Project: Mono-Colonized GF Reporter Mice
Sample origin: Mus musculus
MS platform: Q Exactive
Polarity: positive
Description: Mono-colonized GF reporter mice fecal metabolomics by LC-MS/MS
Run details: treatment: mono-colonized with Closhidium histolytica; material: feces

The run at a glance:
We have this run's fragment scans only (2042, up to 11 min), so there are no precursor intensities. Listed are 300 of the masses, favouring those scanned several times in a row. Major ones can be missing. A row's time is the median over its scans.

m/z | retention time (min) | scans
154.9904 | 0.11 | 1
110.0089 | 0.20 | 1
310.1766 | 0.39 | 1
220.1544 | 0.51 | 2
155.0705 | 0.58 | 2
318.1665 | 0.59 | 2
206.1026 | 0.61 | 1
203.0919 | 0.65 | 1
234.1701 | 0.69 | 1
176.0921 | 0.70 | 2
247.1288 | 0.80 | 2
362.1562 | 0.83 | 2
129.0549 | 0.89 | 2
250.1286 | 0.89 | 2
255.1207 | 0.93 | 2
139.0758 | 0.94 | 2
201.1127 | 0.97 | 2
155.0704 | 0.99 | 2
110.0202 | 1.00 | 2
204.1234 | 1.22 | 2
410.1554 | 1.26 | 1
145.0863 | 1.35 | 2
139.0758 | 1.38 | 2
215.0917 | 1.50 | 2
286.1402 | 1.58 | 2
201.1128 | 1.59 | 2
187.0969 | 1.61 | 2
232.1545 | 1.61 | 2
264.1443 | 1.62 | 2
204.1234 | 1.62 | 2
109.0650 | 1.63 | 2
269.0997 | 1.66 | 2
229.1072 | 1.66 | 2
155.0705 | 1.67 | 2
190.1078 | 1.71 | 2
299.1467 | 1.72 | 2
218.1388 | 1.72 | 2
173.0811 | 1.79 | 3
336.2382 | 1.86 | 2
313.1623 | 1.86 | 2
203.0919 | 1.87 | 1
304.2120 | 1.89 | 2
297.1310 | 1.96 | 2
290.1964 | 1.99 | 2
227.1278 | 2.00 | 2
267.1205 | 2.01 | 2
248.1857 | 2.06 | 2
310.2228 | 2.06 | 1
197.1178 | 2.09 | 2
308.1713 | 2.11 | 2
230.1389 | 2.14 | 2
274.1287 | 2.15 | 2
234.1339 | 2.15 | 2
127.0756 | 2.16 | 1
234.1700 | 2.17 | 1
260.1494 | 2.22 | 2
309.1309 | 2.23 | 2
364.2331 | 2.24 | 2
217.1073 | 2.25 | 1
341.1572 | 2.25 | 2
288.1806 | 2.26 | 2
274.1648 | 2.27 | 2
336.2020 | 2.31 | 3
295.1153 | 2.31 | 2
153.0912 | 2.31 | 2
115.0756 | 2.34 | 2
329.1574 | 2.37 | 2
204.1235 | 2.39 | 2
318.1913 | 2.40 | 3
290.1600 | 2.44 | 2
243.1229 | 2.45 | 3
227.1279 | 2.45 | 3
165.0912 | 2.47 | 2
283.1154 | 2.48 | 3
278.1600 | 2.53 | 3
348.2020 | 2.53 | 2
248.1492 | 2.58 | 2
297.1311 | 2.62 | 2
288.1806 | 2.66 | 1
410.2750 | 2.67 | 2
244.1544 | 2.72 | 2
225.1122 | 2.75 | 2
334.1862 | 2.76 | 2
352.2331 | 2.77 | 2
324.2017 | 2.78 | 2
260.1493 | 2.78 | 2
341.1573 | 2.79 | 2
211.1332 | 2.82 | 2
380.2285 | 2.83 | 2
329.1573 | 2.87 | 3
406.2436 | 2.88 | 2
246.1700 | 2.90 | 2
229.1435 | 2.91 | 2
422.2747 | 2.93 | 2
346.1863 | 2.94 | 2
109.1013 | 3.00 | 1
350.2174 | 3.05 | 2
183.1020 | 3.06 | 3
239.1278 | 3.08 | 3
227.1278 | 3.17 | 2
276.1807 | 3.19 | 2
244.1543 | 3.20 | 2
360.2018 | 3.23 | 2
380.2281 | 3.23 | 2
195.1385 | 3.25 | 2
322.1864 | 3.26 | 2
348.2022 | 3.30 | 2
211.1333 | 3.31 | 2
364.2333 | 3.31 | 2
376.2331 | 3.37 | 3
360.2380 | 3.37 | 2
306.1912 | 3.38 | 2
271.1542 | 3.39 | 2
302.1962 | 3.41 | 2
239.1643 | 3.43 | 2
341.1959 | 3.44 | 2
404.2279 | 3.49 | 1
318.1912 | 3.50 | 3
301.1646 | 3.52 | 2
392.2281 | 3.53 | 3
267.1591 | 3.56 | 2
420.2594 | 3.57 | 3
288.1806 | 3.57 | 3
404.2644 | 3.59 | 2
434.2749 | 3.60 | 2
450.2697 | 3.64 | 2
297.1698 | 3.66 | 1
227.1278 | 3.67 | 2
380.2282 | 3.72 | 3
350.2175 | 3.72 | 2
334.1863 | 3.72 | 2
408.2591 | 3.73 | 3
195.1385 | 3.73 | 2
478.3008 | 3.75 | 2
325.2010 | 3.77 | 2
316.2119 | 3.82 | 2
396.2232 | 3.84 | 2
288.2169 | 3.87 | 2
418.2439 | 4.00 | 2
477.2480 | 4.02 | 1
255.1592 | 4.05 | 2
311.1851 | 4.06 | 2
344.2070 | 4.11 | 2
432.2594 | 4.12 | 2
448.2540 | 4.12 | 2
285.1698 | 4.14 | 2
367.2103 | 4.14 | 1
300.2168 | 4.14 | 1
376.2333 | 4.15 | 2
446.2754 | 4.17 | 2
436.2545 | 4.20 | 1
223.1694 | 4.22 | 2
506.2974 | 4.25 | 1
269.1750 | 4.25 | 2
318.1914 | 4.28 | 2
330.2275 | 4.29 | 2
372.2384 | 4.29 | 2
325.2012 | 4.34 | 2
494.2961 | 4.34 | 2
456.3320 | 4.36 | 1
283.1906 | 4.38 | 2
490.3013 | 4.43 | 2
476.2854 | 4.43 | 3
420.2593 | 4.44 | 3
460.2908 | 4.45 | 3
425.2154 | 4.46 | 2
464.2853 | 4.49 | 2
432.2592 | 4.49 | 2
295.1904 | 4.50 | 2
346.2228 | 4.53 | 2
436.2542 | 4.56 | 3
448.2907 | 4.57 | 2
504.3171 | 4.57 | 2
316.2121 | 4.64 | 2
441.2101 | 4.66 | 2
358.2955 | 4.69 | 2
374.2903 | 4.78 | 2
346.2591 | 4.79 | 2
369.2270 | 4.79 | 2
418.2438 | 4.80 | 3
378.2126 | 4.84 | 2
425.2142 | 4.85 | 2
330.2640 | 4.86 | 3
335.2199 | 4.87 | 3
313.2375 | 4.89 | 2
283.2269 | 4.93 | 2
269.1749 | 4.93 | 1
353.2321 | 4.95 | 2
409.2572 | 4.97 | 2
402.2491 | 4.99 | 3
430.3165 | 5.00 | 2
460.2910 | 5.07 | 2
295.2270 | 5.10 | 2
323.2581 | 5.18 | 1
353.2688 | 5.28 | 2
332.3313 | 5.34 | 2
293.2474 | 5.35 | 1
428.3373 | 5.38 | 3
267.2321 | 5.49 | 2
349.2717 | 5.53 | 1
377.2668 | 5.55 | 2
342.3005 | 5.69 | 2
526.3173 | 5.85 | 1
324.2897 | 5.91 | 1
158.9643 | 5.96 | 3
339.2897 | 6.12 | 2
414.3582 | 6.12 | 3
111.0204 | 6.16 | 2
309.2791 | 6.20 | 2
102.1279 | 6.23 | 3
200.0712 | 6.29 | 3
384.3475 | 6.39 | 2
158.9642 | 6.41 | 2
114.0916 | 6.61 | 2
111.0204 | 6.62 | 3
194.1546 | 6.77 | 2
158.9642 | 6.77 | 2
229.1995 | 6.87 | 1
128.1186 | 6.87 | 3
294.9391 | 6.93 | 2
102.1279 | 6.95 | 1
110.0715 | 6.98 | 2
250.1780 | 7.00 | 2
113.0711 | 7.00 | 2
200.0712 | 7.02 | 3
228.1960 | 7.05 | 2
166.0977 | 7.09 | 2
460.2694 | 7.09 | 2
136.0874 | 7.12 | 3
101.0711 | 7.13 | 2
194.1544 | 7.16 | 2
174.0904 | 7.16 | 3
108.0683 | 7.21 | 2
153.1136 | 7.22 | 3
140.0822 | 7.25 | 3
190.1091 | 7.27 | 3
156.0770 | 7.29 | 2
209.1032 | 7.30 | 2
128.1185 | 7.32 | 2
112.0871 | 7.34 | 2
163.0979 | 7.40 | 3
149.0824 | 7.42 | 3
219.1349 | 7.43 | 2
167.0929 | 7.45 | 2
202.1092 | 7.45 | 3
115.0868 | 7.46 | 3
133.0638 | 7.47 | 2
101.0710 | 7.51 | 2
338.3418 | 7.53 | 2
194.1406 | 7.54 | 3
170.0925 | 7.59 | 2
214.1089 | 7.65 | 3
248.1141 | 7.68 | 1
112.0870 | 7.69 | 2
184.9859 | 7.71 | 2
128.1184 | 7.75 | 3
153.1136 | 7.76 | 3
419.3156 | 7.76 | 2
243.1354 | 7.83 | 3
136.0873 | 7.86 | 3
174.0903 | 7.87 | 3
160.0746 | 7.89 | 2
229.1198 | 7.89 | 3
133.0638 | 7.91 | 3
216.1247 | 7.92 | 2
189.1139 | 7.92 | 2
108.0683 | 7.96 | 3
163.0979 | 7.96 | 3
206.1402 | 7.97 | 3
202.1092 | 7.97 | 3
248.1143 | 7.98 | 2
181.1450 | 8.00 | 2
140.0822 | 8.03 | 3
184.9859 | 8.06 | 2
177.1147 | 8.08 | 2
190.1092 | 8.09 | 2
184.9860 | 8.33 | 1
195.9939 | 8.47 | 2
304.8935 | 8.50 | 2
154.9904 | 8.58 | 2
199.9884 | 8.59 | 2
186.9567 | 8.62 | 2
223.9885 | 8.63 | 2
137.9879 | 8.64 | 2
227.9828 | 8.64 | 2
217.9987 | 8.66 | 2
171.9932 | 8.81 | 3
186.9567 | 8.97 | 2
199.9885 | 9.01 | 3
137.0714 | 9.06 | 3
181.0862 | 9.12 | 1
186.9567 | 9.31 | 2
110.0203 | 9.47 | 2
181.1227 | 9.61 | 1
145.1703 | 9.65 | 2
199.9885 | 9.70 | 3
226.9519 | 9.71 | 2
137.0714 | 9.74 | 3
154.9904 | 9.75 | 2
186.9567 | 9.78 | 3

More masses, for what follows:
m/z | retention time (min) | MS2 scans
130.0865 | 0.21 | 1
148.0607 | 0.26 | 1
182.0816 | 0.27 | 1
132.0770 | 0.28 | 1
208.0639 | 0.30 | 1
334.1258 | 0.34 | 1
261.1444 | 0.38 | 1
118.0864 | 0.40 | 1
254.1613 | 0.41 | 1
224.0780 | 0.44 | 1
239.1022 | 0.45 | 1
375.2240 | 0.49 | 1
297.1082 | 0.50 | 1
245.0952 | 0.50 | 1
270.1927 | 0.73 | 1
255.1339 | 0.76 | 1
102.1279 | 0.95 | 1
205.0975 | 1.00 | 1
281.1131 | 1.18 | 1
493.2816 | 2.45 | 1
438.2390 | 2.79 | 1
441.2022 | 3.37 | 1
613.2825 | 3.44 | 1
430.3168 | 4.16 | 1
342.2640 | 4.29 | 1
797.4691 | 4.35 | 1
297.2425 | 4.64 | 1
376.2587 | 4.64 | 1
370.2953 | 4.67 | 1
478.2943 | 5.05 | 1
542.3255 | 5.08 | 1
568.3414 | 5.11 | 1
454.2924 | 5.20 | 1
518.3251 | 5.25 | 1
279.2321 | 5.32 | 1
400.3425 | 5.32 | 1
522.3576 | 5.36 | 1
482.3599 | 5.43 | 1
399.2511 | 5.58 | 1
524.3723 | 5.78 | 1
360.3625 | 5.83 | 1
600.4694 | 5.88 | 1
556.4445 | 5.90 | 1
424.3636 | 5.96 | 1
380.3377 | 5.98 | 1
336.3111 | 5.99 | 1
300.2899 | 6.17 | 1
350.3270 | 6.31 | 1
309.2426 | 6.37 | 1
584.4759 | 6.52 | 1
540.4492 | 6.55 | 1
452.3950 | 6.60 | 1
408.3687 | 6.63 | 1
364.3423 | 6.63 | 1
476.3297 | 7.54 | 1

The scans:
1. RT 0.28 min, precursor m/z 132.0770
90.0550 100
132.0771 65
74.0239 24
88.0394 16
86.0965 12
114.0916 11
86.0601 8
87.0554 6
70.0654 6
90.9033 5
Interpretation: [M+H]+ of C4H9N3O2; best candidate, uncertain: Creatine, CN(CC(=O)O)C(=N)N. Confidence 0.59.
Ranked candidates for C4H9N3O2 [M+H]+: 59% Creatine, CN(CC(=O)O)C(=N)N; 8% 2-carbamimidamidopropanoic acid, CC(NC(=N)N)C(=O)O; 33% not listed
Assigned peaks: 74.0239 = C2H4NO2+ (C2H6N2 lost); 87.0554 = C3H7N2O+ (CH3NO lost); 88.0394 = C3H6NO2+ (CH4N2 lost); 90.0550 = C3H8NO2+ (CH2N2 lost); 132.0771 = C4H10N3O2+ (precursor)

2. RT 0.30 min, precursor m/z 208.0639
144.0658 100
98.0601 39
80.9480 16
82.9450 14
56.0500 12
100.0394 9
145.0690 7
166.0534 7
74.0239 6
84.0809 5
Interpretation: [M+H]+ of C7H13NO4S; best candidate, uncertain: N-Acetylmethionine sulfoxide, CC(=O)NC(CCS(C)=O)C(=O)O. Confidence 0.65.
Ranked candidates for C7H13NO4S [M+H]+: 65% N-Acetylmethionine sulfoxide, CC(=O)NC(CCS(C)=O)C(=O)O; 35% not listed
Assigned peaks: 56.0500 = C3H6N+; 74.0239 = C2H4NO2+; 84.0809 = C5H10N+; 98.0601 = C5H8NO+; 100.0394 = C4H6NO2+; 144.0658 = C6H10NO3+ (CH4OS lost); 166.0534 = C5H12NO3S+ (C2H2O lost)

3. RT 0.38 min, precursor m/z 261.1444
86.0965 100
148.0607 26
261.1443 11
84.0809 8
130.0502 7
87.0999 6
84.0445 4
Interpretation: Leu-Glu, C11H20N2O5, [M+H]+, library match (level 2). SMILES CC(C)CC(N)C(=O)NC(CCC(=O)O)C(=O)O Regioisomers cannot be ruled out by MS2.
Assigned peaks: 84.0445 = C4H6NO+; 84.0809 = C5H10N+; 86.0965 = C5H12N+; 130.0502 = C5H8NO3+; 148.0607 = C5H10NO4+; 261.1443 = C11H21N2O5+ (precursor)

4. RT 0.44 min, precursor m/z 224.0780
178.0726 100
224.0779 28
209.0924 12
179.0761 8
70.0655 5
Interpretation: [M+H]+ of C8H9N5O3; best candidate, uncertain: 2-[(6-oxo-1,7-dihydropurin-2-yl)amino]propanoic acid, CC(Nc1nc2nc[nH]c2c(=O)[nH]1)C(=O)O. Confidence 0.57.
Ranked candidates for C8H9N5O3 [M+H]+: 57% 2-[(6-oxo-1,7-dihydropurin-2-yl)amino]propanoic acid, CC(Nc1nc2nc[nH]c2c(=O)[nH]1)C(=O)O; 43% not listed
Assigned peaks: 70.0655 = C4H8N+; 178.0726 = C7H8N5O+ (CH2O2 lost); 224.0779 = C8H10N5O3+ (precursor)

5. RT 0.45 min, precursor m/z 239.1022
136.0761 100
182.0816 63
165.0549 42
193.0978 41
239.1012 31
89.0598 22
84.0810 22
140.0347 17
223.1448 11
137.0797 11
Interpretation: Tentative: Gly-Tyr (C11H14N2O4, [M+H]+), C(N)C(=O)NC(Cc1ccc(O)cc1)C(=O)O, or a close isomer.
Assigned peaks: 84.0810 = C5H10N+; 136.0761 = C8H10NO+; 140.0347 = C6H6NO3+ (C5H9NO lost); 165.0549 = C9H9O3+ (C2H6N2O lost); 182.0816 = C9H12NO3+ (C2H3NO lost); 193.0978 = C10H13N2O2+ (CH2O2 lost); 239.1012 = C11H15N2O4+ (precursor)

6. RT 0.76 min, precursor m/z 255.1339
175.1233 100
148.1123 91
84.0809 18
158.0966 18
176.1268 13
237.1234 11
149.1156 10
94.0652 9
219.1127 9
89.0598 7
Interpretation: [M+H]+ of C12H18N2O4; best candidate, uncertain: pyrraline, NC(CCCCn1c(C=O)ccc1CO)C(=O)O. Confidence 0.68.
Ranked candidates for C12H18N2O4 [M+H]+: 68% pyrraline, NC(CCCCn1c(C=O)ccc1CO)C(=O)O; 4% NC(CCCCc1cc(CO)[nH]c1C=O)C(=O)O; 28% not listed
Assigned peaks: 84.0809 = C5H10N+; 89.0598 = C4H9O2+; 94.0652 = C6H8N+; 148.1123 = C10H14N+; 158.0966 = C11H12N+; 175.1233 = C11H15N2+ (CH4O4 lost); 219.1127 = C12H15N2O2+ (2 H2O lost); 237.1234 = C12H17N2O3+ (H2O lost)

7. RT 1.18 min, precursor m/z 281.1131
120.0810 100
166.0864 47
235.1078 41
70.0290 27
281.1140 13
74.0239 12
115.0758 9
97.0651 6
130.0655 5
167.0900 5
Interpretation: [M+H]+ of C13H16N2O5; best candidate, uncertain: beta-aspartyl-phenylalanine, NC(CC(=O)NC(Cc1ccccc1)C(=O)O)C(=O)O. Confidence 0.60.
Ranked candidates for C13H16N2O5 [M+H]+: 60% beta-aspartyl-phenylalanine, NC(CC(=O)NC(Cc1ccccc1)C(=O)O)C(=O)O; 5% Asp-Phe, NC(CC(=O)O)C(=O)NC(Cc1ccccc1)C(=O)O; 35% not listed
Assigned peaks: 70.0290 = C3H4NO+; 74.0239 = C2H4NO2+; 97.0651 = C6H9O+; 115.0758 = C6H11O2+; 120.0810 = C8H10N+; 130.0655 = C9H8N+; 166.0864 = C9H12NO2+; 235.1078 = C12H15N2O3+ (CH2O2 lost); 281.1140 = C13H17N2O5+ (precursor)

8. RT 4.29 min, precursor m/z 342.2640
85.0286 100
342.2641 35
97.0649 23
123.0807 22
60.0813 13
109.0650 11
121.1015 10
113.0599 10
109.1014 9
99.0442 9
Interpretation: Fragments are those of a acylcarnitine. Mass fits CAR 12:1, C19H35NO4, as [M+H]+. Double-bond position and branching are not determined.
Assigned peaks: 60.0813 = C3H10N+; 85.0286 = C4H5O2+; 97.0649 = C6H9O+; 99.0442 = C5H7O2+; 109.0650 = C7H9O+; 109.1014 = C8H13+; 113.0599 = C6H9O2+; 342.2641 = C19H36NO4+ (precursor)

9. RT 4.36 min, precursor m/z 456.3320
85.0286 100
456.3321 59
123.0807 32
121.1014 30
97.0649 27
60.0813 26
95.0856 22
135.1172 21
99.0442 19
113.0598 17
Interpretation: acylcarnitine; CAR 18:2;O2; C25H45NO6; [M+H]+.
Assigned peaks: 60.0813 = C3H10N+; 85.0286 = C4H5O2+; 95.0856 = C7H11+; 97.0649 = C6H9O+; 99.0442 = C5H7O2+; 113.0598 = C6H9O2+; 135.1172 = C10H15+; 456.3321 = C25H46NO6+ (precursor)

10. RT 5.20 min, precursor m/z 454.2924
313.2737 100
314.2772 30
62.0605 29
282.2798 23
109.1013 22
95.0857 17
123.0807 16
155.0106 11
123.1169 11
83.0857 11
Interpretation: Level 3: LPE 16:0 | C21H44NO7P | [M+H]+. The spectrum gives chain length, not branching or attachment site.
Assigned peaks: 62.0605 = C2H8NO+; 83.0857 = C6H11+; 95.0857 = C7H11+; 109.1013 = C8H13+; 123.1169 = C9H15+; 155.0106 = C3H8O5P+; 282.2798 = C18H36NO+; 313.2737 = C19H37O3+

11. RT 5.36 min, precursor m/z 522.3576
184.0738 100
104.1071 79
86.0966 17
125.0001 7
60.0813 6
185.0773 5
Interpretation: Fragments are those of a lysophosphatidylcholine. Mass fits LPC 18:1, C26H52NO7P, as [M+H]+.
Assigned peaks: 60.0813 = C3H10N+; 86.0966 = C5H12N+; 104.1071 = C5H14NO+; 125.0001 = C2H6O4P+; 184.0738 = C5H15NO4P+

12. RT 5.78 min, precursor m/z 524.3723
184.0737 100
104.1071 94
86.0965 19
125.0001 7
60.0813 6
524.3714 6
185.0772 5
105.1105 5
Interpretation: LPC 18:0, C26H54NO7P, [M+H]+; lysophosphatidylcholine by its class-specific fragments.
Assigned peaks: 60.0813 = C3H10N+; 86.0965 = C5H12N+; 104.1071 = C5H14NO+; 125.0001 = C2H6O4P+; 184.0737 = C5H15NO4P+; 524.3714 = C26H55NO7P+ (precursor)

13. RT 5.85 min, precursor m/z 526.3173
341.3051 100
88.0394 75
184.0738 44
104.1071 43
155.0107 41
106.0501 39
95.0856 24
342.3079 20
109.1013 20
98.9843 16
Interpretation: Tentatively the lipid LPS 18:0 (C24H48NO9P, [M+H]+). Confidence 0.91.
Assigned peaks: 88.0394 = C3H6NO2+; 95.0856 = C7H11+; 98.9843 = H4O4P+; 104.1071 = C5H14NO+; 106.0501 = C3H8NO3+; 109.1013 = C8H13+; 155.0107 = C3H8O5P+; 184.0738 = C5H15NO4P+; 341.3051 = C21H41O3+

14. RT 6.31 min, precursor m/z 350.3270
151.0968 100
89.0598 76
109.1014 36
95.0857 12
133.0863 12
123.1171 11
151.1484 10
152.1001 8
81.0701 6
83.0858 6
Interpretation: [M+NH4]+ of C19H40O4; a weak lead is 2-[2-(2-tridecoxyethoxy)ethoxy]ethanol, CCCCCCCCCCCCCOCCOCCOCCO or something close to it. Confidence 0.51.
Ranked candidates for C19H40O4 [M+NH4]+: 38% 2-[2-(2-tridecoxyethoxy)ethoxy]ethanol, CCCCCCCCCCCCCOCCOCCOCCO; 5% 2-[2-(2-tridecan-2-yloxyethoxy)ethoxy]ethanol, CCCCCCCCCCCC(C)OCCOCCOCCO; 4% 2-[2-[2-(11-methyldodecoxy)ethoxy]ethoxy]ethanol, CC(C)CCCCCCCCCCOCCOCCOCCO; 53% not listed
Assigned peaks: 81.0701 = C6H9+; 83.0858 = C6H11+; 95.0857 = C7H11+; 109.1014 = C8H13+; 123.1171 = C9H15+; 151.0968 = C6H15O4+; 151.1484 = C11H19+

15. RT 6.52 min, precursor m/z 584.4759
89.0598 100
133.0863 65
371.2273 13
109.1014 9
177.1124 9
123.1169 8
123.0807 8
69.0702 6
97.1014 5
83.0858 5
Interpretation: [M+NH4]+ of C30H62O9; a weak lead is CCCCCCCCCCCCCCOCCOCCOCCOCCOCCOCCOCCOCCO or something close to it. Confidence 0.57.
Assigned peaks: 69.0702 = C5H9+; 83.0858 = C6H11+; 89.0598 = C4H9O2+; 97.1014 = C7H13+; 109.1014 = C8H13+; 123.1169 = C9H15+; 133.0863 = C6H13O3+; 177.1124 = C8H17O4+; 371.2273 = C16H35O9+

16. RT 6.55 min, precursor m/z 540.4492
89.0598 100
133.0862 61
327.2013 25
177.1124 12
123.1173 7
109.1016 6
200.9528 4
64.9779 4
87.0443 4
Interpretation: [M+NH4]+ of C28H58O8; a weak lead is CCCCCCCCCCCCCCOCCOCCOCCOCCOCCOCCOCCO or something close to it. Confidence 0.58.
Assigned peaks: 87.0443 = C4H7O2+; 109.1016 = C8H13+; 123.1173 = C9H15+; 327.2013 = C14H31O8+

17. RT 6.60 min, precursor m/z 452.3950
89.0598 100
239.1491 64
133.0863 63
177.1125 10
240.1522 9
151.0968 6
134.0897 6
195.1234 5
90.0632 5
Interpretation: Likely CCCCCCCCCCCCCCOCCOCCOCCOCCOCCO or a close isomer (C24H50O6, [M+NH4]+). Confidence 0.73.
Assigned peaks: 151.0968 = C6H15O4+; 195.1234 = C8H19O5+; 239.1491 = C10H23O6+

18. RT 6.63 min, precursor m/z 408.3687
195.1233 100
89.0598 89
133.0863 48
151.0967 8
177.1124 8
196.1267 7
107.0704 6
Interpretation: [M+NH4]+ of C22H46O5; a weak lead is 2-[2-[2-(2-tetradecoxyethoxy)ethoxy]ethoxy]ethanol, CCCCCCCCCCCCCCOCCOCCOCCOCCO or something close to it. Confidence 0.64.
Assigned peaks: 107.0704 = C4H11O3+; 151.0967 = C6H15O4+; 195.1233 = C8H19O5+

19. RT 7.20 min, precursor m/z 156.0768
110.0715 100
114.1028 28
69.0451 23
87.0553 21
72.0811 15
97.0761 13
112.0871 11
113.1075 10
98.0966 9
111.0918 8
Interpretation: [M+H]+ of C6H9N3O2; best candidate, uncertain: histidine, NC(Cc1c[nH]cn1)C(=O)O. Confidence 0.63.
Ranked candidates for C6H9N3O2 [M+H]+: 63% histidine, NC(Cc1c[nH]cn1)C(=O)O; 37% not listed
Assigned peaks: 69.0451 = C3H5N2+ (C3H5NO2 lost); 72.0811 = C4H10N+ (C2N2O2 lost); 87.0553 = C3H7N2O+ (C3H3NO lost); 97.0761 = C5H9N2+ (CHNO2 lost); 110.0715 = C5H8N3+ (CH2O2 lost); 112.0871 = C5H10N3+ (CO2 lost)

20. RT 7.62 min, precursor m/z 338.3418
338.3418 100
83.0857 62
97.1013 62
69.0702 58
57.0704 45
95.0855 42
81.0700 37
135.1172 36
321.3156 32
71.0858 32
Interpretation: C22H43NO, seen as [M+H]+: FA 22:1 amide.
Assigned peaks: 57.0704 = C4H9+; 69.0702 = C5H9+; 71.0858 = C5H11+; 81.0700 = C6H9+; 83.0857 = C6H11+; 95.0855 = C7H11+; 97.1013 = C7H13+; 135.1172 = C10H15+; 321.3156 = C22H41O+ (NH3 lost); 338.3418 = C22H44NO+ (precursor)

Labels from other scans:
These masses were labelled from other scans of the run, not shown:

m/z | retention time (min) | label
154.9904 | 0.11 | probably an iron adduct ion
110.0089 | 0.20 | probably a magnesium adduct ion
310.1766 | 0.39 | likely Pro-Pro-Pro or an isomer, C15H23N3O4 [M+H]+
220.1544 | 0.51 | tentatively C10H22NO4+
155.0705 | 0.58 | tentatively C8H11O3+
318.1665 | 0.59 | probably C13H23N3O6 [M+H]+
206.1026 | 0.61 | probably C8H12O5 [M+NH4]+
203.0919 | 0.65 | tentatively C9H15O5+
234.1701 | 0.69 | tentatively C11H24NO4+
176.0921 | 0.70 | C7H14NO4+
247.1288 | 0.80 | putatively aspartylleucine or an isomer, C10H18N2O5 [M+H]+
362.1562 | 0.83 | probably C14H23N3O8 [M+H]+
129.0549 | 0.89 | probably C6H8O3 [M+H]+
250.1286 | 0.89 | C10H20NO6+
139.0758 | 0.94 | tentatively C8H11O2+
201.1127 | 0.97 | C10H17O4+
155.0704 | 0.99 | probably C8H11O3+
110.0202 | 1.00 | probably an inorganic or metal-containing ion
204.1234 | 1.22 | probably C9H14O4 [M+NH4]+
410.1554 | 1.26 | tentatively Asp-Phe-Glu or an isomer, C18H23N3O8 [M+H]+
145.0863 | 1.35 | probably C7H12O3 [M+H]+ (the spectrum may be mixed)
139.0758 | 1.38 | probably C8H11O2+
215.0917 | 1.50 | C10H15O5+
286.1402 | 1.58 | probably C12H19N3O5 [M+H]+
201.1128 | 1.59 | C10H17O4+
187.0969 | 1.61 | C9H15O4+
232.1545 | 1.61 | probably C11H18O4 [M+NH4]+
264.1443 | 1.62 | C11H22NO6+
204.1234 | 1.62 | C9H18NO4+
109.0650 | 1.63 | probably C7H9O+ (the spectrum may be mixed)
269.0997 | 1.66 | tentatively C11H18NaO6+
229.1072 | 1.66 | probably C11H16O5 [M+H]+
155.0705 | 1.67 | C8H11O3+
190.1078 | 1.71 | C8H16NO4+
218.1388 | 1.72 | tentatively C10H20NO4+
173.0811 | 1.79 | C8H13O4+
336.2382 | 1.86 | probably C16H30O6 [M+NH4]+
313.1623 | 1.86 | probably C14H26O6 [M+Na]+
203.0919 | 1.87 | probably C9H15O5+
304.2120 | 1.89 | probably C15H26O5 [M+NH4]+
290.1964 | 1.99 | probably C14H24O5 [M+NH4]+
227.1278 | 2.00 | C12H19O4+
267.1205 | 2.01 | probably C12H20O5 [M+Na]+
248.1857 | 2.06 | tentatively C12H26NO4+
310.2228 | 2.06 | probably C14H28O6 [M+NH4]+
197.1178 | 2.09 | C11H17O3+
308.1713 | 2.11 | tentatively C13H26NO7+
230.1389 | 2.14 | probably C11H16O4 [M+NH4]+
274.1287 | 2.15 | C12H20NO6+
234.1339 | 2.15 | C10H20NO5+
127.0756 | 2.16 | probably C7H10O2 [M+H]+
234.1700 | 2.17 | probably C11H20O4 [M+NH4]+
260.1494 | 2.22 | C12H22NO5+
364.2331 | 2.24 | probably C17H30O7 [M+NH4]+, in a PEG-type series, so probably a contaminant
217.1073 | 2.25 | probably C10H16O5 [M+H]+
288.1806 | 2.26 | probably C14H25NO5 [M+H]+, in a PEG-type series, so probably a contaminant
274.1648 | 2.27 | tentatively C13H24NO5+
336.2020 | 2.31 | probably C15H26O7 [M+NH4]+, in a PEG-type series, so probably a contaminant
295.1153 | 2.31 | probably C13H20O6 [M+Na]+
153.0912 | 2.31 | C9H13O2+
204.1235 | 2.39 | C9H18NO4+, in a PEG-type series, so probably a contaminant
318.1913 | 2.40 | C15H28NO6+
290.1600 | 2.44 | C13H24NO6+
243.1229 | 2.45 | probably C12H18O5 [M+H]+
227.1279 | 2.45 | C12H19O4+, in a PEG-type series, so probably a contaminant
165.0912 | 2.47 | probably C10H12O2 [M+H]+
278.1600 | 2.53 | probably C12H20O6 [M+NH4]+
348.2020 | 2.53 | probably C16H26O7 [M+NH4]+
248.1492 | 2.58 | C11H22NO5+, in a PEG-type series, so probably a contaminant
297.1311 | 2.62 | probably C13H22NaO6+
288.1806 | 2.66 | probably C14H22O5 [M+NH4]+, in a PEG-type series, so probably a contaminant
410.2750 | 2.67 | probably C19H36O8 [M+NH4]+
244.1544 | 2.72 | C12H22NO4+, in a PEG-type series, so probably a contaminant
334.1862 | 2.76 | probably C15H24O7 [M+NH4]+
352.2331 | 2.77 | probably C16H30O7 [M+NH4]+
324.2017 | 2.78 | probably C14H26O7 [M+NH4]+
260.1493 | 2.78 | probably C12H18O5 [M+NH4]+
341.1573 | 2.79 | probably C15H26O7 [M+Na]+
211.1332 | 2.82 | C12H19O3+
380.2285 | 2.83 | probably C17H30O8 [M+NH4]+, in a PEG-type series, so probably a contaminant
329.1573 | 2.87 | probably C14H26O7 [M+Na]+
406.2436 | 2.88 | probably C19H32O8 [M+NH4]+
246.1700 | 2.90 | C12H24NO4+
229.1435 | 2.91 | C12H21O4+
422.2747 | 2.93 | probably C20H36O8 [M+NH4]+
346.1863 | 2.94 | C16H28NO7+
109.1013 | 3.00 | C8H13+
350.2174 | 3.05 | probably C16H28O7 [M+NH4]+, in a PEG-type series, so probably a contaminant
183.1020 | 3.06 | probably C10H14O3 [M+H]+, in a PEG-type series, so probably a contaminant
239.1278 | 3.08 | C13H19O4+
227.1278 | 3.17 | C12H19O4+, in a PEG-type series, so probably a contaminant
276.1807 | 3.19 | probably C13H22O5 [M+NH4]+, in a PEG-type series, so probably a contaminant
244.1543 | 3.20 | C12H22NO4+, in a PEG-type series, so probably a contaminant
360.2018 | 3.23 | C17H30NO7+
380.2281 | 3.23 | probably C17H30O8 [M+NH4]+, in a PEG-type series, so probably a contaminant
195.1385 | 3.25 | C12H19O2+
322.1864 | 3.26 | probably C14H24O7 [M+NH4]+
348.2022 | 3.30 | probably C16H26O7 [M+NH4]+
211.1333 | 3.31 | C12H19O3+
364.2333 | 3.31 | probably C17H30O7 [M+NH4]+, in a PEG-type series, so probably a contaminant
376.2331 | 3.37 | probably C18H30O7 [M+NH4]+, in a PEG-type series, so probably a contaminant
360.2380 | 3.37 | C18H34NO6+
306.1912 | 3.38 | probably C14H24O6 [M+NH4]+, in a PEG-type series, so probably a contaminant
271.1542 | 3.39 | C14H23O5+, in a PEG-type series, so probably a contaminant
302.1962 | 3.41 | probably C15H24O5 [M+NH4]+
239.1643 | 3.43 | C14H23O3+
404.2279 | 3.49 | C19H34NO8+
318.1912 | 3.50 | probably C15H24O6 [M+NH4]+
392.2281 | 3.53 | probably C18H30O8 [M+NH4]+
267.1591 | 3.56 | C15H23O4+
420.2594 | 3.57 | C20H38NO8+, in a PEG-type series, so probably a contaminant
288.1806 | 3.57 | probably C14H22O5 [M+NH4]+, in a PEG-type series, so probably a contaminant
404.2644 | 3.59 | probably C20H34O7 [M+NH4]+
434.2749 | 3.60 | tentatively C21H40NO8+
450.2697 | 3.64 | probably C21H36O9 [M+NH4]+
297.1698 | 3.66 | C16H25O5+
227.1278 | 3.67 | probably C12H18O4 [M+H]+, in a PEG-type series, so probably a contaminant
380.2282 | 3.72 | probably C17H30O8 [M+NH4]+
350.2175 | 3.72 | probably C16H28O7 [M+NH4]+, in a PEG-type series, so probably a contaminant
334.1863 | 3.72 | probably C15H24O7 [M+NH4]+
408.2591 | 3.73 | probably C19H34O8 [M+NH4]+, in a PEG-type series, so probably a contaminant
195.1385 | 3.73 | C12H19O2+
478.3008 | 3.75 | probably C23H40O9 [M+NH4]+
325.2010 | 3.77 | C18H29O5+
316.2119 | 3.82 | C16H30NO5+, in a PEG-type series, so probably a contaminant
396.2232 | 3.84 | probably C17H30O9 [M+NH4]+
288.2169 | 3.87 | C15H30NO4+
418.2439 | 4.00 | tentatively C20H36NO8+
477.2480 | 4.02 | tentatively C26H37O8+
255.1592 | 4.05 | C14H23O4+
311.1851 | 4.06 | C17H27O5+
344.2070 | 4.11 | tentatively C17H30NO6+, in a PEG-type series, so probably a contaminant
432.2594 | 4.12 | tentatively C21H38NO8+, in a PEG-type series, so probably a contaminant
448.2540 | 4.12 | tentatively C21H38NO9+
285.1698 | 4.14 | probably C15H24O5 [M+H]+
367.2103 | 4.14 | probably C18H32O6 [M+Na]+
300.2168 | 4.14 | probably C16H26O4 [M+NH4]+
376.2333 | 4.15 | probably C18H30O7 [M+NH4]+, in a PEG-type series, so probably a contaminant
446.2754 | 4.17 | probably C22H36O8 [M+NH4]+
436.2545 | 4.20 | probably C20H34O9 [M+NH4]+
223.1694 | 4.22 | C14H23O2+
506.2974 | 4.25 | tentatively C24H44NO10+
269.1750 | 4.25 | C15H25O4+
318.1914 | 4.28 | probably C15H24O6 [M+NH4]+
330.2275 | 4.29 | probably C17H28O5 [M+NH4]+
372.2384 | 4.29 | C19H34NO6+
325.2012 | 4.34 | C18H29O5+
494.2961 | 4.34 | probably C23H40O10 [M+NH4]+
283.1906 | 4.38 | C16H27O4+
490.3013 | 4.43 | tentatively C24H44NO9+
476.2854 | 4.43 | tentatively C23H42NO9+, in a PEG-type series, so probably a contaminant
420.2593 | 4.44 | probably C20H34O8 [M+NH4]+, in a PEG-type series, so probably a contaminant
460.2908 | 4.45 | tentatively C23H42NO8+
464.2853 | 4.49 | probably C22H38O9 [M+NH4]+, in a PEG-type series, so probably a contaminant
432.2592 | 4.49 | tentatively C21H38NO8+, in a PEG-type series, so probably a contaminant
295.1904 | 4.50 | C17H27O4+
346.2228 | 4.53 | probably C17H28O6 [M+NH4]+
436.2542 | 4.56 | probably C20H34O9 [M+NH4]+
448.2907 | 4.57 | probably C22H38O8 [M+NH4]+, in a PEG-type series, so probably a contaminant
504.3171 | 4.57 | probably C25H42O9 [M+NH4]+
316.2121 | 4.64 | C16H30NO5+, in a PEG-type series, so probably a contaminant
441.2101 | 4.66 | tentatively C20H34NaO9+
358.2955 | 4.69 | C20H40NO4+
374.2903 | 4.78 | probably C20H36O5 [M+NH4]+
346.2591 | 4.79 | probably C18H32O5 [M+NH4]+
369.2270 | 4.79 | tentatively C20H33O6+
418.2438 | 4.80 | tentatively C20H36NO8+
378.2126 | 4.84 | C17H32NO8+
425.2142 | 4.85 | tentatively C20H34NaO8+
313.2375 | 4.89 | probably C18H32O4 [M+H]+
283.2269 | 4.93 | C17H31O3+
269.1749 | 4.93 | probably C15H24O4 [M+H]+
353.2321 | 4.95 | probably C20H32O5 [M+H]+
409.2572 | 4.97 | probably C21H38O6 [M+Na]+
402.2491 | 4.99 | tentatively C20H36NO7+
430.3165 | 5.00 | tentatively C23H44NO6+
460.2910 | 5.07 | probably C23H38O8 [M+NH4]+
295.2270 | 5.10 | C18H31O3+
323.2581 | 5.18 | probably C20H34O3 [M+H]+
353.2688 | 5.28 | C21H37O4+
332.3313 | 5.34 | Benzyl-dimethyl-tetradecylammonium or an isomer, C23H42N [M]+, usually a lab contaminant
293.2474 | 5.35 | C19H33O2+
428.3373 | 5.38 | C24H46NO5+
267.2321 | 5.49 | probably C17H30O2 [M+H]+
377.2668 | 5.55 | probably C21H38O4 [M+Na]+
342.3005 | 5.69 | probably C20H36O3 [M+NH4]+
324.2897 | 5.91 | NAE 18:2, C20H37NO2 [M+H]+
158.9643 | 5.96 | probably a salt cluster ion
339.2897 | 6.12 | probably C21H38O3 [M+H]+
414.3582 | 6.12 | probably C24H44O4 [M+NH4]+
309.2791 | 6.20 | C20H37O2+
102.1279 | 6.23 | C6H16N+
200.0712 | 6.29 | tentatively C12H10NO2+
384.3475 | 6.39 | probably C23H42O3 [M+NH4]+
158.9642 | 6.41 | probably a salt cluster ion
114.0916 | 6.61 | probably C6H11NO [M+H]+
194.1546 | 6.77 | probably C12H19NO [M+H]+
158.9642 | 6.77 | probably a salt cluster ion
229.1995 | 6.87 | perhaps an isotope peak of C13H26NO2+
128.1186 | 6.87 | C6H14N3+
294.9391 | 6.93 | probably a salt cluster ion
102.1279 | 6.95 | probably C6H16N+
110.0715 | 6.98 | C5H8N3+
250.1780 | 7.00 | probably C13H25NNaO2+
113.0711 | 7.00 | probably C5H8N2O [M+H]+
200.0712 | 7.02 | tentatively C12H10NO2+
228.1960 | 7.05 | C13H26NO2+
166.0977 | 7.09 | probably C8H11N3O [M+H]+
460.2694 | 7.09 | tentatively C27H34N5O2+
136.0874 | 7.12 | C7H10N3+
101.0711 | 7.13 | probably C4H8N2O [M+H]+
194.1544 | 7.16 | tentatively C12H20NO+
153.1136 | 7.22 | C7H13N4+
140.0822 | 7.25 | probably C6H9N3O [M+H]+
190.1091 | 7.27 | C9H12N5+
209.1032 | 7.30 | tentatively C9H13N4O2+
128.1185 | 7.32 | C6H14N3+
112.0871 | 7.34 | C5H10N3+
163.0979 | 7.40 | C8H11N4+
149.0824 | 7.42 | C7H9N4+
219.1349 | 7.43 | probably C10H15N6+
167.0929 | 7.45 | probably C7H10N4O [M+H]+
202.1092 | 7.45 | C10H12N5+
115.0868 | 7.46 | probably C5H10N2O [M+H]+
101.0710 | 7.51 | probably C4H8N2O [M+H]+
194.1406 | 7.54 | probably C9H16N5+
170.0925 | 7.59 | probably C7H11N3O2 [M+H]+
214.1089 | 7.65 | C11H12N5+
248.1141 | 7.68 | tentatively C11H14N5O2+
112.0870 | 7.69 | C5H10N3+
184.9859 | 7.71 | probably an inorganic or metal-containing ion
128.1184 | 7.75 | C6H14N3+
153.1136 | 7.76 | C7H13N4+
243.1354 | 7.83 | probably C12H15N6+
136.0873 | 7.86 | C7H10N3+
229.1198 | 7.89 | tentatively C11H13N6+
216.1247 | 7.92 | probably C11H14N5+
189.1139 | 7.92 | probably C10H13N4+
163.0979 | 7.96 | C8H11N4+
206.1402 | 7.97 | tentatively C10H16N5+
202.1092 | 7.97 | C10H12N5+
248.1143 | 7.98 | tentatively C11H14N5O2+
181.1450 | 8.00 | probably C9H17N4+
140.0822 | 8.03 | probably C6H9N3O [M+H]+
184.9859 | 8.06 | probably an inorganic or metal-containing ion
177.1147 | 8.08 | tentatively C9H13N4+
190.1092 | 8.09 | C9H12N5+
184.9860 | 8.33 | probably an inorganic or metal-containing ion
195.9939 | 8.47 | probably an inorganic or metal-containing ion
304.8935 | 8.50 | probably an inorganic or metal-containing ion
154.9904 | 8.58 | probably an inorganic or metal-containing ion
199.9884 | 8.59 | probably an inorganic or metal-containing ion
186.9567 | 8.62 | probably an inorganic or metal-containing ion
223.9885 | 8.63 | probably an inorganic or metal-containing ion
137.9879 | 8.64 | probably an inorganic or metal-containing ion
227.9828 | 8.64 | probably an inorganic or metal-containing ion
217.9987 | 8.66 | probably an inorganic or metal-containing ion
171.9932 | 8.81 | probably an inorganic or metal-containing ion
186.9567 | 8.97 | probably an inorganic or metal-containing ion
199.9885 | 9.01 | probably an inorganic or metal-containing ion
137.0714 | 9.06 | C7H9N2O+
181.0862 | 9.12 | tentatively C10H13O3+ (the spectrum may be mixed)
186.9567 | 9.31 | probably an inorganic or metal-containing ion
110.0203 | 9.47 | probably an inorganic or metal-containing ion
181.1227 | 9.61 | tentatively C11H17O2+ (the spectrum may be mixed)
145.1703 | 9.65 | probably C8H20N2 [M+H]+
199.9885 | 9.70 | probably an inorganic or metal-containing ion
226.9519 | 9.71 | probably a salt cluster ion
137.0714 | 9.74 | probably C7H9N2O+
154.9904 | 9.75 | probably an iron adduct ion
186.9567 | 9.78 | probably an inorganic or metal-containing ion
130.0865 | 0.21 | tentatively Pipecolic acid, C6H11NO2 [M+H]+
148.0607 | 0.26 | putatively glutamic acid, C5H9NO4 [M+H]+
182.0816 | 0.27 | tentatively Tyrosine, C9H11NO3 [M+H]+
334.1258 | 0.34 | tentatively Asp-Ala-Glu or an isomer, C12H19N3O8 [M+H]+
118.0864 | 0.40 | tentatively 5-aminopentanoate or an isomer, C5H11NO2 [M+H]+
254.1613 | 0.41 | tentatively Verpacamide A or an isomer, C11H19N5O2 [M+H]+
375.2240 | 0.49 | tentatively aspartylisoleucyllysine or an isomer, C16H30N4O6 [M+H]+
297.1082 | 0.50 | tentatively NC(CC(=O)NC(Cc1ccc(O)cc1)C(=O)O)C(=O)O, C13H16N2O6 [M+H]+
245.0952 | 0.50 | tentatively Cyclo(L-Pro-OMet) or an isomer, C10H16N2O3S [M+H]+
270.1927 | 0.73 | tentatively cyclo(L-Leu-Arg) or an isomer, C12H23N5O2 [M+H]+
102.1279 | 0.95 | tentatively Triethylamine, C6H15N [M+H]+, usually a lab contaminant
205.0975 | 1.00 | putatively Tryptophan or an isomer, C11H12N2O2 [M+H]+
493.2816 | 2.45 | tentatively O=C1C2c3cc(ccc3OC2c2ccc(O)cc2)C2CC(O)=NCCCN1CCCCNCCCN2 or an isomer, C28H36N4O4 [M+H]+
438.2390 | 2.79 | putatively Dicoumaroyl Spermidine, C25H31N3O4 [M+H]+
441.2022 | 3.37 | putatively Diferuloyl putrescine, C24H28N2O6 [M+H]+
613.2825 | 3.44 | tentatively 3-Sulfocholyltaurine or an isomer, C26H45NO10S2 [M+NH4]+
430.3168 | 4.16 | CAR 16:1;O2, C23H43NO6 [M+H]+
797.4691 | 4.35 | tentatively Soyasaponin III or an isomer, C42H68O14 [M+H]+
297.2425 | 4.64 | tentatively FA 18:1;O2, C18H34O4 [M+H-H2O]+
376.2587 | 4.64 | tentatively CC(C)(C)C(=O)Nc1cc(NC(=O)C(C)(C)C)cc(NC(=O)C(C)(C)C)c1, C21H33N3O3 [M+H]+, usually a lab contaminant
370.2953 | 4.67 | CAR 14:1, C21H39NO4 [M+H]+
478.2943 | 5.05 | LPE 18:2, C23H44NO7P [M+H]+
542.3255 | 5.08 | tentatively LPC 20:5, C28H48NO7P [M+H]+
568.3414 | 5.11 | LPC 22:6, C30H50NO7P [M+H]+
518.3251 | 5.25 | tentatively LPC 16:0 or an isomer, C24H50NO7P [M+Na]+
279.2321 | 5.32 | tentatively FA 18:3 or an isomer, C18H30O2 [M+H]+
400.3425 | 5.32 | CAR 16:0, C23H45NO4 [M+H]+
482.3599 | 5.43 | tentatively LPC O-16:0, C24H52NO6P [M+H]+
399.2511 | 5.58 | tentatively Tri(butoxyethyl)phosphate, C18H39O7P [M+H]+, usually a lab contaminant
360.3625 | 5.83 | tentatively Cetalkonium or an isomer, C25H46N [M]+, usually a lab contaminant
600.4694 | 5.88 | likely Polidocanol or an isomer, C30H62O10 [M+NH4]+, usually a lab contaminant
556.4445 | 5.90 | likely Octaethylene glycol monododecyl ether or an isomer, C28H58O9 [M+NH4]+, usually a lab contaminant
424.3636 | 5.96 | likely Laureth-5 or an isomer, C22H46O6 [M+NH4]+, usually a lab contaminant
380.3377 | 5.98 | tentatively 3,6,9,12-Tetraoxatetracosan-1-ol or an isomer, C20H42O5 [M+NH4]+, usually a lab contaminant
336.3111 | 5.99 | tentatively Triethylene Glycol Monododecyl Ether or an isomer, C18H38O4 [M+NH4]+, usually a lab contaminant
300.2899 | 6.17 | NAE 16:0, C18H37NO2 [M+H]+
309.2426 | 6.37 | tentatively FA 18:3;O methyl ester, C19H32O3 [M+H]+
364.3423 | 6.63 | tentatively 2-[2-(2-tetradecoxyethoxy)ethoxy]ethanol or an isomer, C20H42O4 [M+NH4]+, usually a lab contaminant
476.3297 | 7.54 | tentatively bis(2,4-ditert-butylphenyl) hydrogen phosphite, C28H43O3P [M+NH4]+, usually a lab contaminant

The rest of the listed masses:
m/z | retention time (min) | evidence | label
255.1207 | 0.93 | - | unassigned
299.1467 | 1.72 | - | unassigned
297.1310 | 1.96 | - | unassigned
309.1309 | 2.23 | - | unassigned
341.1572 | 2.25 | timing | probably [M+Na]+ of the molecule that gives 336.2020 (C15H26O7), in a PEG-type series, so probably a contaminant
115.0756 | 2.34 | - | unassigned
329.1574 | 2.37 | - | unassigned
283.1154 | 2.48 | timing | probably [M+Na]+ of the molecule that gives 278.1600 (C12H20O6)
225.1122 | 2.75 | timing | probably [M+H-H2O]+ of the molecule that gives 260.1493 (C12H18O5)
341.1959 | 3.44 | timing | probably [M+H-H2O]+ of the molecule that gives 376.2331 (C18H30O7), in a PEG-type series, so probably a contaminant
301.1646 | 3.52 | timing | probably [M+H]+ of the molecule that gives 318.1912 (C15H24O6)
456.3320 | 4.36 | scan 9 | CAR 18:2;O2, C25H45NO6 [M+H]+
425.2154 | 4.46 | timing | probably [M+Na]+ of the molecule that gives 420.2593 (C20H34O8), in a PEG-type series, so probably a contaminant
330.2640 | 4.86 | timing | probably [M+NH4]+ of the molecule that gives 313.2375 (C18H32O4)
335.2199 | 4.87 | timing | probably [M+Na]+ of the molecule that gives 313.2375 (C18H32O4)
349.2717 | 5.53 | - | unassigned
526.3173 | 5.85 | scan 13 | tentatively LPS 18:0, C24H48NO9P [M+H]+
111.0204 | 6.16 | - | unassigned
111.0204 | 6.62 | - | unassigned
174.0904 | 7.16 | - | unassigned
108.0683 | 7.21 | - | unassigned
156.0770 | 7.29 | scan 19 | tentatively histidine, C6H9N3O2 [M+H]+
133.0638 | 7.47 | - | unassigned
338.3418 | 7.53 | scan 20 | putatively FA 22:1 amide, C22H43NO [M+H]+, usually a lab contaminant
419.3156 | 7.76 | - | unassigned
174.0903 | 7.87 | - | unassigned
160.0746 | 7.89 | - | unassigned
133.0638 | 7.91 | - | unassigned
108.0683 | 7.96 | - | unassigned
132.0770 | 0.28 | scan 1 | tentatively Creatine, C4H9N3O2 [M+H]+
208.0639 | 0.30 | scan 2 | tentatively N-Acetylmethionine sulfoxide, C7H13NO4S [M+H]+
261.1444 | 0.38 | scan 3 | putatively Leu-Glu or an isomer, C11H20N2O5 [M+H]+
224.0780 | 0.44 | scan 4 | tentatively 2-[(6-oxo-1,7-dihydropurin-2-yl)amino]propanoic acid, C8H9N5O3 [M+H]+
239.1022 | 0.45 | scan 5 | tentatively Gly-Tyr or an isomer, C11H14N2O4 [M+H]+
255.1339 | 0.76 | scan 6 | tentatively pyrraline, C12H18N2O4 [M+H]+
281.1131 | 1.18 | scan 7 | tentatively beta-aspartyl-phenylalanine, C13H16N2O5 [M+H]+
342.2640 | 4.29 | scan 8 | CAR 12:1, C19H35NO4 [M+H]+
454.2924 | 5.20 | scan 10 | LPE 16:0, C21H44NO7P [M+H]+
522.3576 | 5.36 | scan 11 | LPC 18:1, C26H52NO7P [M+H]+
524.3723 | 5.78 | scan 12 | LPC 18:0, C26H54NO7P [M+H]+
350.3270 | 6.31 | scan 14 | tentatively 2-[2-(2-tridecoxyethoxy)ethoxy]ethanol or an isomer, C19H40O4 [M+NH4]+, usually a lab contaminant
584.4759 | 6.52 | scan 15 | tentatively CCCCCCCCCCCCCCOCCOCCOCCOCCOCCOCCOCCOCCO or an isomer, C30H62O9 [M+NH4]+, usually a lab contaminant
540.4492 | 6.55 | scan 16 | tentatively CCCCCCCCCCCCCCOCCOCCOCCOCCOCCOCCOCCO or an isomer, C28H58O8 [M+NH4]+, usually a lab contaminant
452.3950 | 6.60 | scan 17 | likely CCCCCCCCCCCCCCOCCOCCOCCOCCOCCO or an isomer, C24H50O6 [M+NH4]+, usually a lab contaminant
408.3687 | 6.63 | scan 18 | tentatively 2-[2-[2-(2-tetradecoxyethoxy)ethoxy]ethoxy]ethanol or an isomer, C22H46O5 [M+NH4]+, usually a lab contaminant

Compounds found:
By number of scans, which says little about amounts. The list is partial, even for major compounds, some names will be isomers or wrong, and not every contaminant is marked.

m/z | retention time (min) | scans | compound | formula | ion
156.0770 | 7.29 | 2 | tentatively histidine | C6H9N3O2 | [M+H]+
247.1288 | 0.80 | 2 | putatively aspartylleucine or an isomer | C10H18N2O5 | [M+H]+
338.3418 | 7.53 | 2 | putatively FA 22:1 amide, usually a lab contaminant | C22H43NO | [M+H]+
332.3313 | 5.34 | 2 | Benzyl-dimethyl-tetradecylammonium or an isomer, usually a lab contaminant | C23H42N | [M]+
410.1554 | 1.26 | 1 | tentatively Asp-Phe-Glu or an isomer | C18H23N3O8 | [M+H]+
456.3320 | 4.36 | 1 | CAR 18:2;O2 | C25H45NO6 | [M+H]+
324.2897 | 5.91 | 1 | NAE 18:2 | C20H37NO2 | [M+H]+
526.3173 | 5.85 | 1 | tentatively LPS 18:0 | C24H48NO9P | [M+H]+
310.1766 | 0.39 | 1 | likely Pro-Pro-Pro or an isomer | C15H23N3O4 | [M+H]+
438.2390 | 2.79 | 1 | putatively Dicoumaroyl Spermidine | C25H31N3O4 | [M+H]+
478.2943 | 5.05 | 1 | LPE 18:2 | C23H44NO7P | [M+H]+
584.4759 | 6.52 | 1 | tentatively CCCCCCCCCCCCCCOCCOCCOCCOCCOCCOCCOCCOCCO or an isomer, usually a lab contaminant | C30H62O9 | [M+NH4]+
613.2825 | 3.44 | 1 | tentatively 3-Sulfocholyltaurine or an isomer | C26H45NO10S2 | [M+NH4]+
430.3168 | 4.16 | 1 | CAR 16:1;O2 | C23H43NO6 | [M+H]+
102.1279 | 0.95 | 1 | tentatively Triethylamine, usually a lab contaminant | C6H15N | [M+H]+
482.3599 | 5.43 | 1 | tentatively LPC O-16:0 | C24H52NO6P | [M+H]+
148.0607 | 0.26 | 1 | putatively glutamic acid | C5H9NO4 | [M+H]+
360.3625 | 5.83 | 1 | tentatively Cetalkonium or an isomer, usually a lab contaminant | C25H46N | [M]+
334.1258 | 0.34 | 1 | tentatively Asp-Ala-Glu or an isomer | C12H19N3O8 | [M+H]+
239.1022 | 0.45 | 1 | tentatively Gly-Tyr or an isomer | C11H14N2O4 | [M+H]+
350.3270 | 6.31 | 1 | tentatively 2-[2-(2-tridecoxyethoxy)ethoxy]ethanol or an isomer, usually a lab contaminant | C19H40O4 | [M+NH4]+
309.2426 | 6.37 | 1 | tentatively FA 18:3;O methyl ester | C19H32O3 | [M+H]+
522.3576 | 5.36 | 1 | LPC 18:1 | C26H52NO7P | [M+H]+
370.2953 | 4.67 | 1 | CAR 14:1 | C21H39NO4 | [M+H]+
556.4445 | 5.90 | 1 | likely Octaethylene glycol monododecyl ether or an isomer, usually a lab contaminant | C28H58O9 | [M+NH4]+
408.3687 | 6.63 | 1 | tentatively 2-[2-[2-(2-tetradecoxyethoxy)ethoxy]ethoxy]ethanol or an isomer, usually a lab contaminant | C22H46O5 | [M+NH4]+
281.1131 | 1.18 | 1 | tentatively beta-aspartyl-phenylalanine | C13H16N2O5 | [M+H]+
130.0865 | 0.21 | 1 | tentatively Pipecolic acid | C6H11NO2 | [M+H]+
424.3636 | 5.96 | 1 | likely Laureth-5 or an isomer, usually a lab contaminant | C22H46O6 | [M+NH4]+
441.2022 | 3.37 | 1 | putatively Diferuloyl putrescine | C24H28N2O6 | [M+H]+
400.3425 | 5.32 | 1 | CAR 16:0 | C23H45NO4 | [M+H]+
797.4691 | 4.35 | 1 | tentatively Soyasaponin III or an isomer | C42H68O14 | [M+H]+
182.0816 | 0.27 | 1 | tentatively Tyrosine | C9H11NO3 | [M+H]+
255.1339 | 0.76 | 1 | tentatively pyrraline | C12H18N2O4 | [M+H]+
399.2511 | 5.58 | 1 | tentatively Tri(butoxyethyl)phosphate, usually a lab contaminant | C18H39O7P | [M+H]+
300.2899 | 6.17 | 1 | NAE 16:0 | C18H37NO2 | [M+H]+
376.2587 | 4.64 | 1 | tentatively CC(C)(C)C(=O)Nc1cc(NC(=O)C(C)(C)C)cc(NC(=O)C(C)(C)C)c1, usually a lab contaminant | C21H33N3O3 | [M+H]+
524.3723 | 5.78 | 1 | LPC 18:0 | C26H54NO7P | [M+H]+
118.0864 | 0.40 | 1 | tentatively 5-aminopentanoate or an isomer | C5H11NO2 | [M+H]+
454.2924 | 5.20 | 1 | LPE 16:0 | C21H44NO7P | [M+H]+
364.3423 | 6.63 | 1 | tentatively 2-[2-(2-tetradecoxyethoxy)ethoxy]ethanol or an isomer, usually a lab contaminant | C20H42O4 | [M+NH4]+
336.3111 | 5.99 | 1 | tentatively Triethylene Glycol Monododecyl Ether or an isomer, usually a lab contaminant | C18H38O4 | [M+NH4]+
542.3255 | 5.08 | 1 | tentatively LPC 20:5 | C28H48NO7P | [M+H]+
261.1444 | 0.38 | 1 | putatively Leu-Glu or an isomer | C11H20N2O5 | [M+H]+
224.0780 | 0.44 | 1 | tentatively 2-[(6-oxo-1,7-dihydropurin-2-yl)amino]propanoic acid | C8H9N5O3 | [M+H]+
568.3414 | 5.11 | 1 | LPC 22:6 | C30H50NO7P | [M+H]+
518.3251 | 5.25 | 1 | tentatively LPC 16:0 or an isomer | C24H50NO7P | [M+Na]+
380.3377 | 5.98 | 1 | tentatively 3,6,9,12-Tetraoxatetracosan-1-ol or an isomer, usually a lab contaminant | C20H42O5 | [M+NH4]+
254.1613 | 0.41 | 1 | tentatively Verpacamide A or an isomer | C11H19N5O2 | [M+H]+
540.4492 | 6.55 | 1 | tentatively CCCCCCCCCCCCCCOCCOCCOCCOCCOCCOCCOCCO or an isomer, usually a lab contaminant | C28H58O8 | [M+NH4]+
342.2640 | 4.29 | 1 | CAR 12:1 | C19H35NO4 | [M+H]+
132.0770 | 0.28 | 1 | tentatively Creatine | C4H9N3O2 | [M+H]+
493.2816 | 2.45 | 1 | tentatively O=C1C2c3cc(ccc3OC2c2ccc(O)cc2)C2CC(O)=NCCCN1CCCCNCCCN2 or an isomer | C28H36N4O4 | [M+H]+
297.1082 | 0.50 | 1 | tentatively NC(CC(=O)NC(Cc1ccc(O)cc1)C(=O)O)C(=O)O | C13H16N2O6 | [M+H]+
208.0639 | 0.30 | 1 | tentatively N-Acetylmethionine sulfoxide | C7H13NO4S | [M+H]+
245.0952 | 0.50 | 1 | tentatively Cyclo(L-Pro-OMet) or an isomer | C10H16N2O3S | [M+H]+
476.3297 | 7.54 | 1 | tentatively bis(2,4-ditert-butylphenyl) hydrogen phosphite, usually a lab contaminant | C28H43O3P | [M+NH4]+
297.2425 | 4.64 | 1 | tentatively FA 18:1;O2 | C18H34O4 | [M+H-H2O]+
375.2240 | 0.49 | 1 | tentatively aspartylisoleucyllysine or an isomer | C16H30N4O6 | [M+H]+
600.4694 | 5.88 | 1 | likely Polidocanol or an isomer, usually a lab contaminant | C30H62O10 | [M+NH4]+
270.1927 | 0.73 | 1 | tentatively cyclo(L-Leu-Arg) or an isomer | C12H23N5O2 | [M+H]+
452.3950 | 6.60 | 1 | likely CCCCCCCCCCCCCCOCCOCCOCCOCCOCCO or an isomer, usually a lab contaminant | C24H50O6 | [M+NH4]+
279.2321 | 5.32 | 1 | tentatively FA 18:3 or an isomer | C18H30O2 | [M+H]+
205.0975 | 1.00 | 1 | putatively Tryptophan or an isomer | C11H12N2O2 | [M+H]+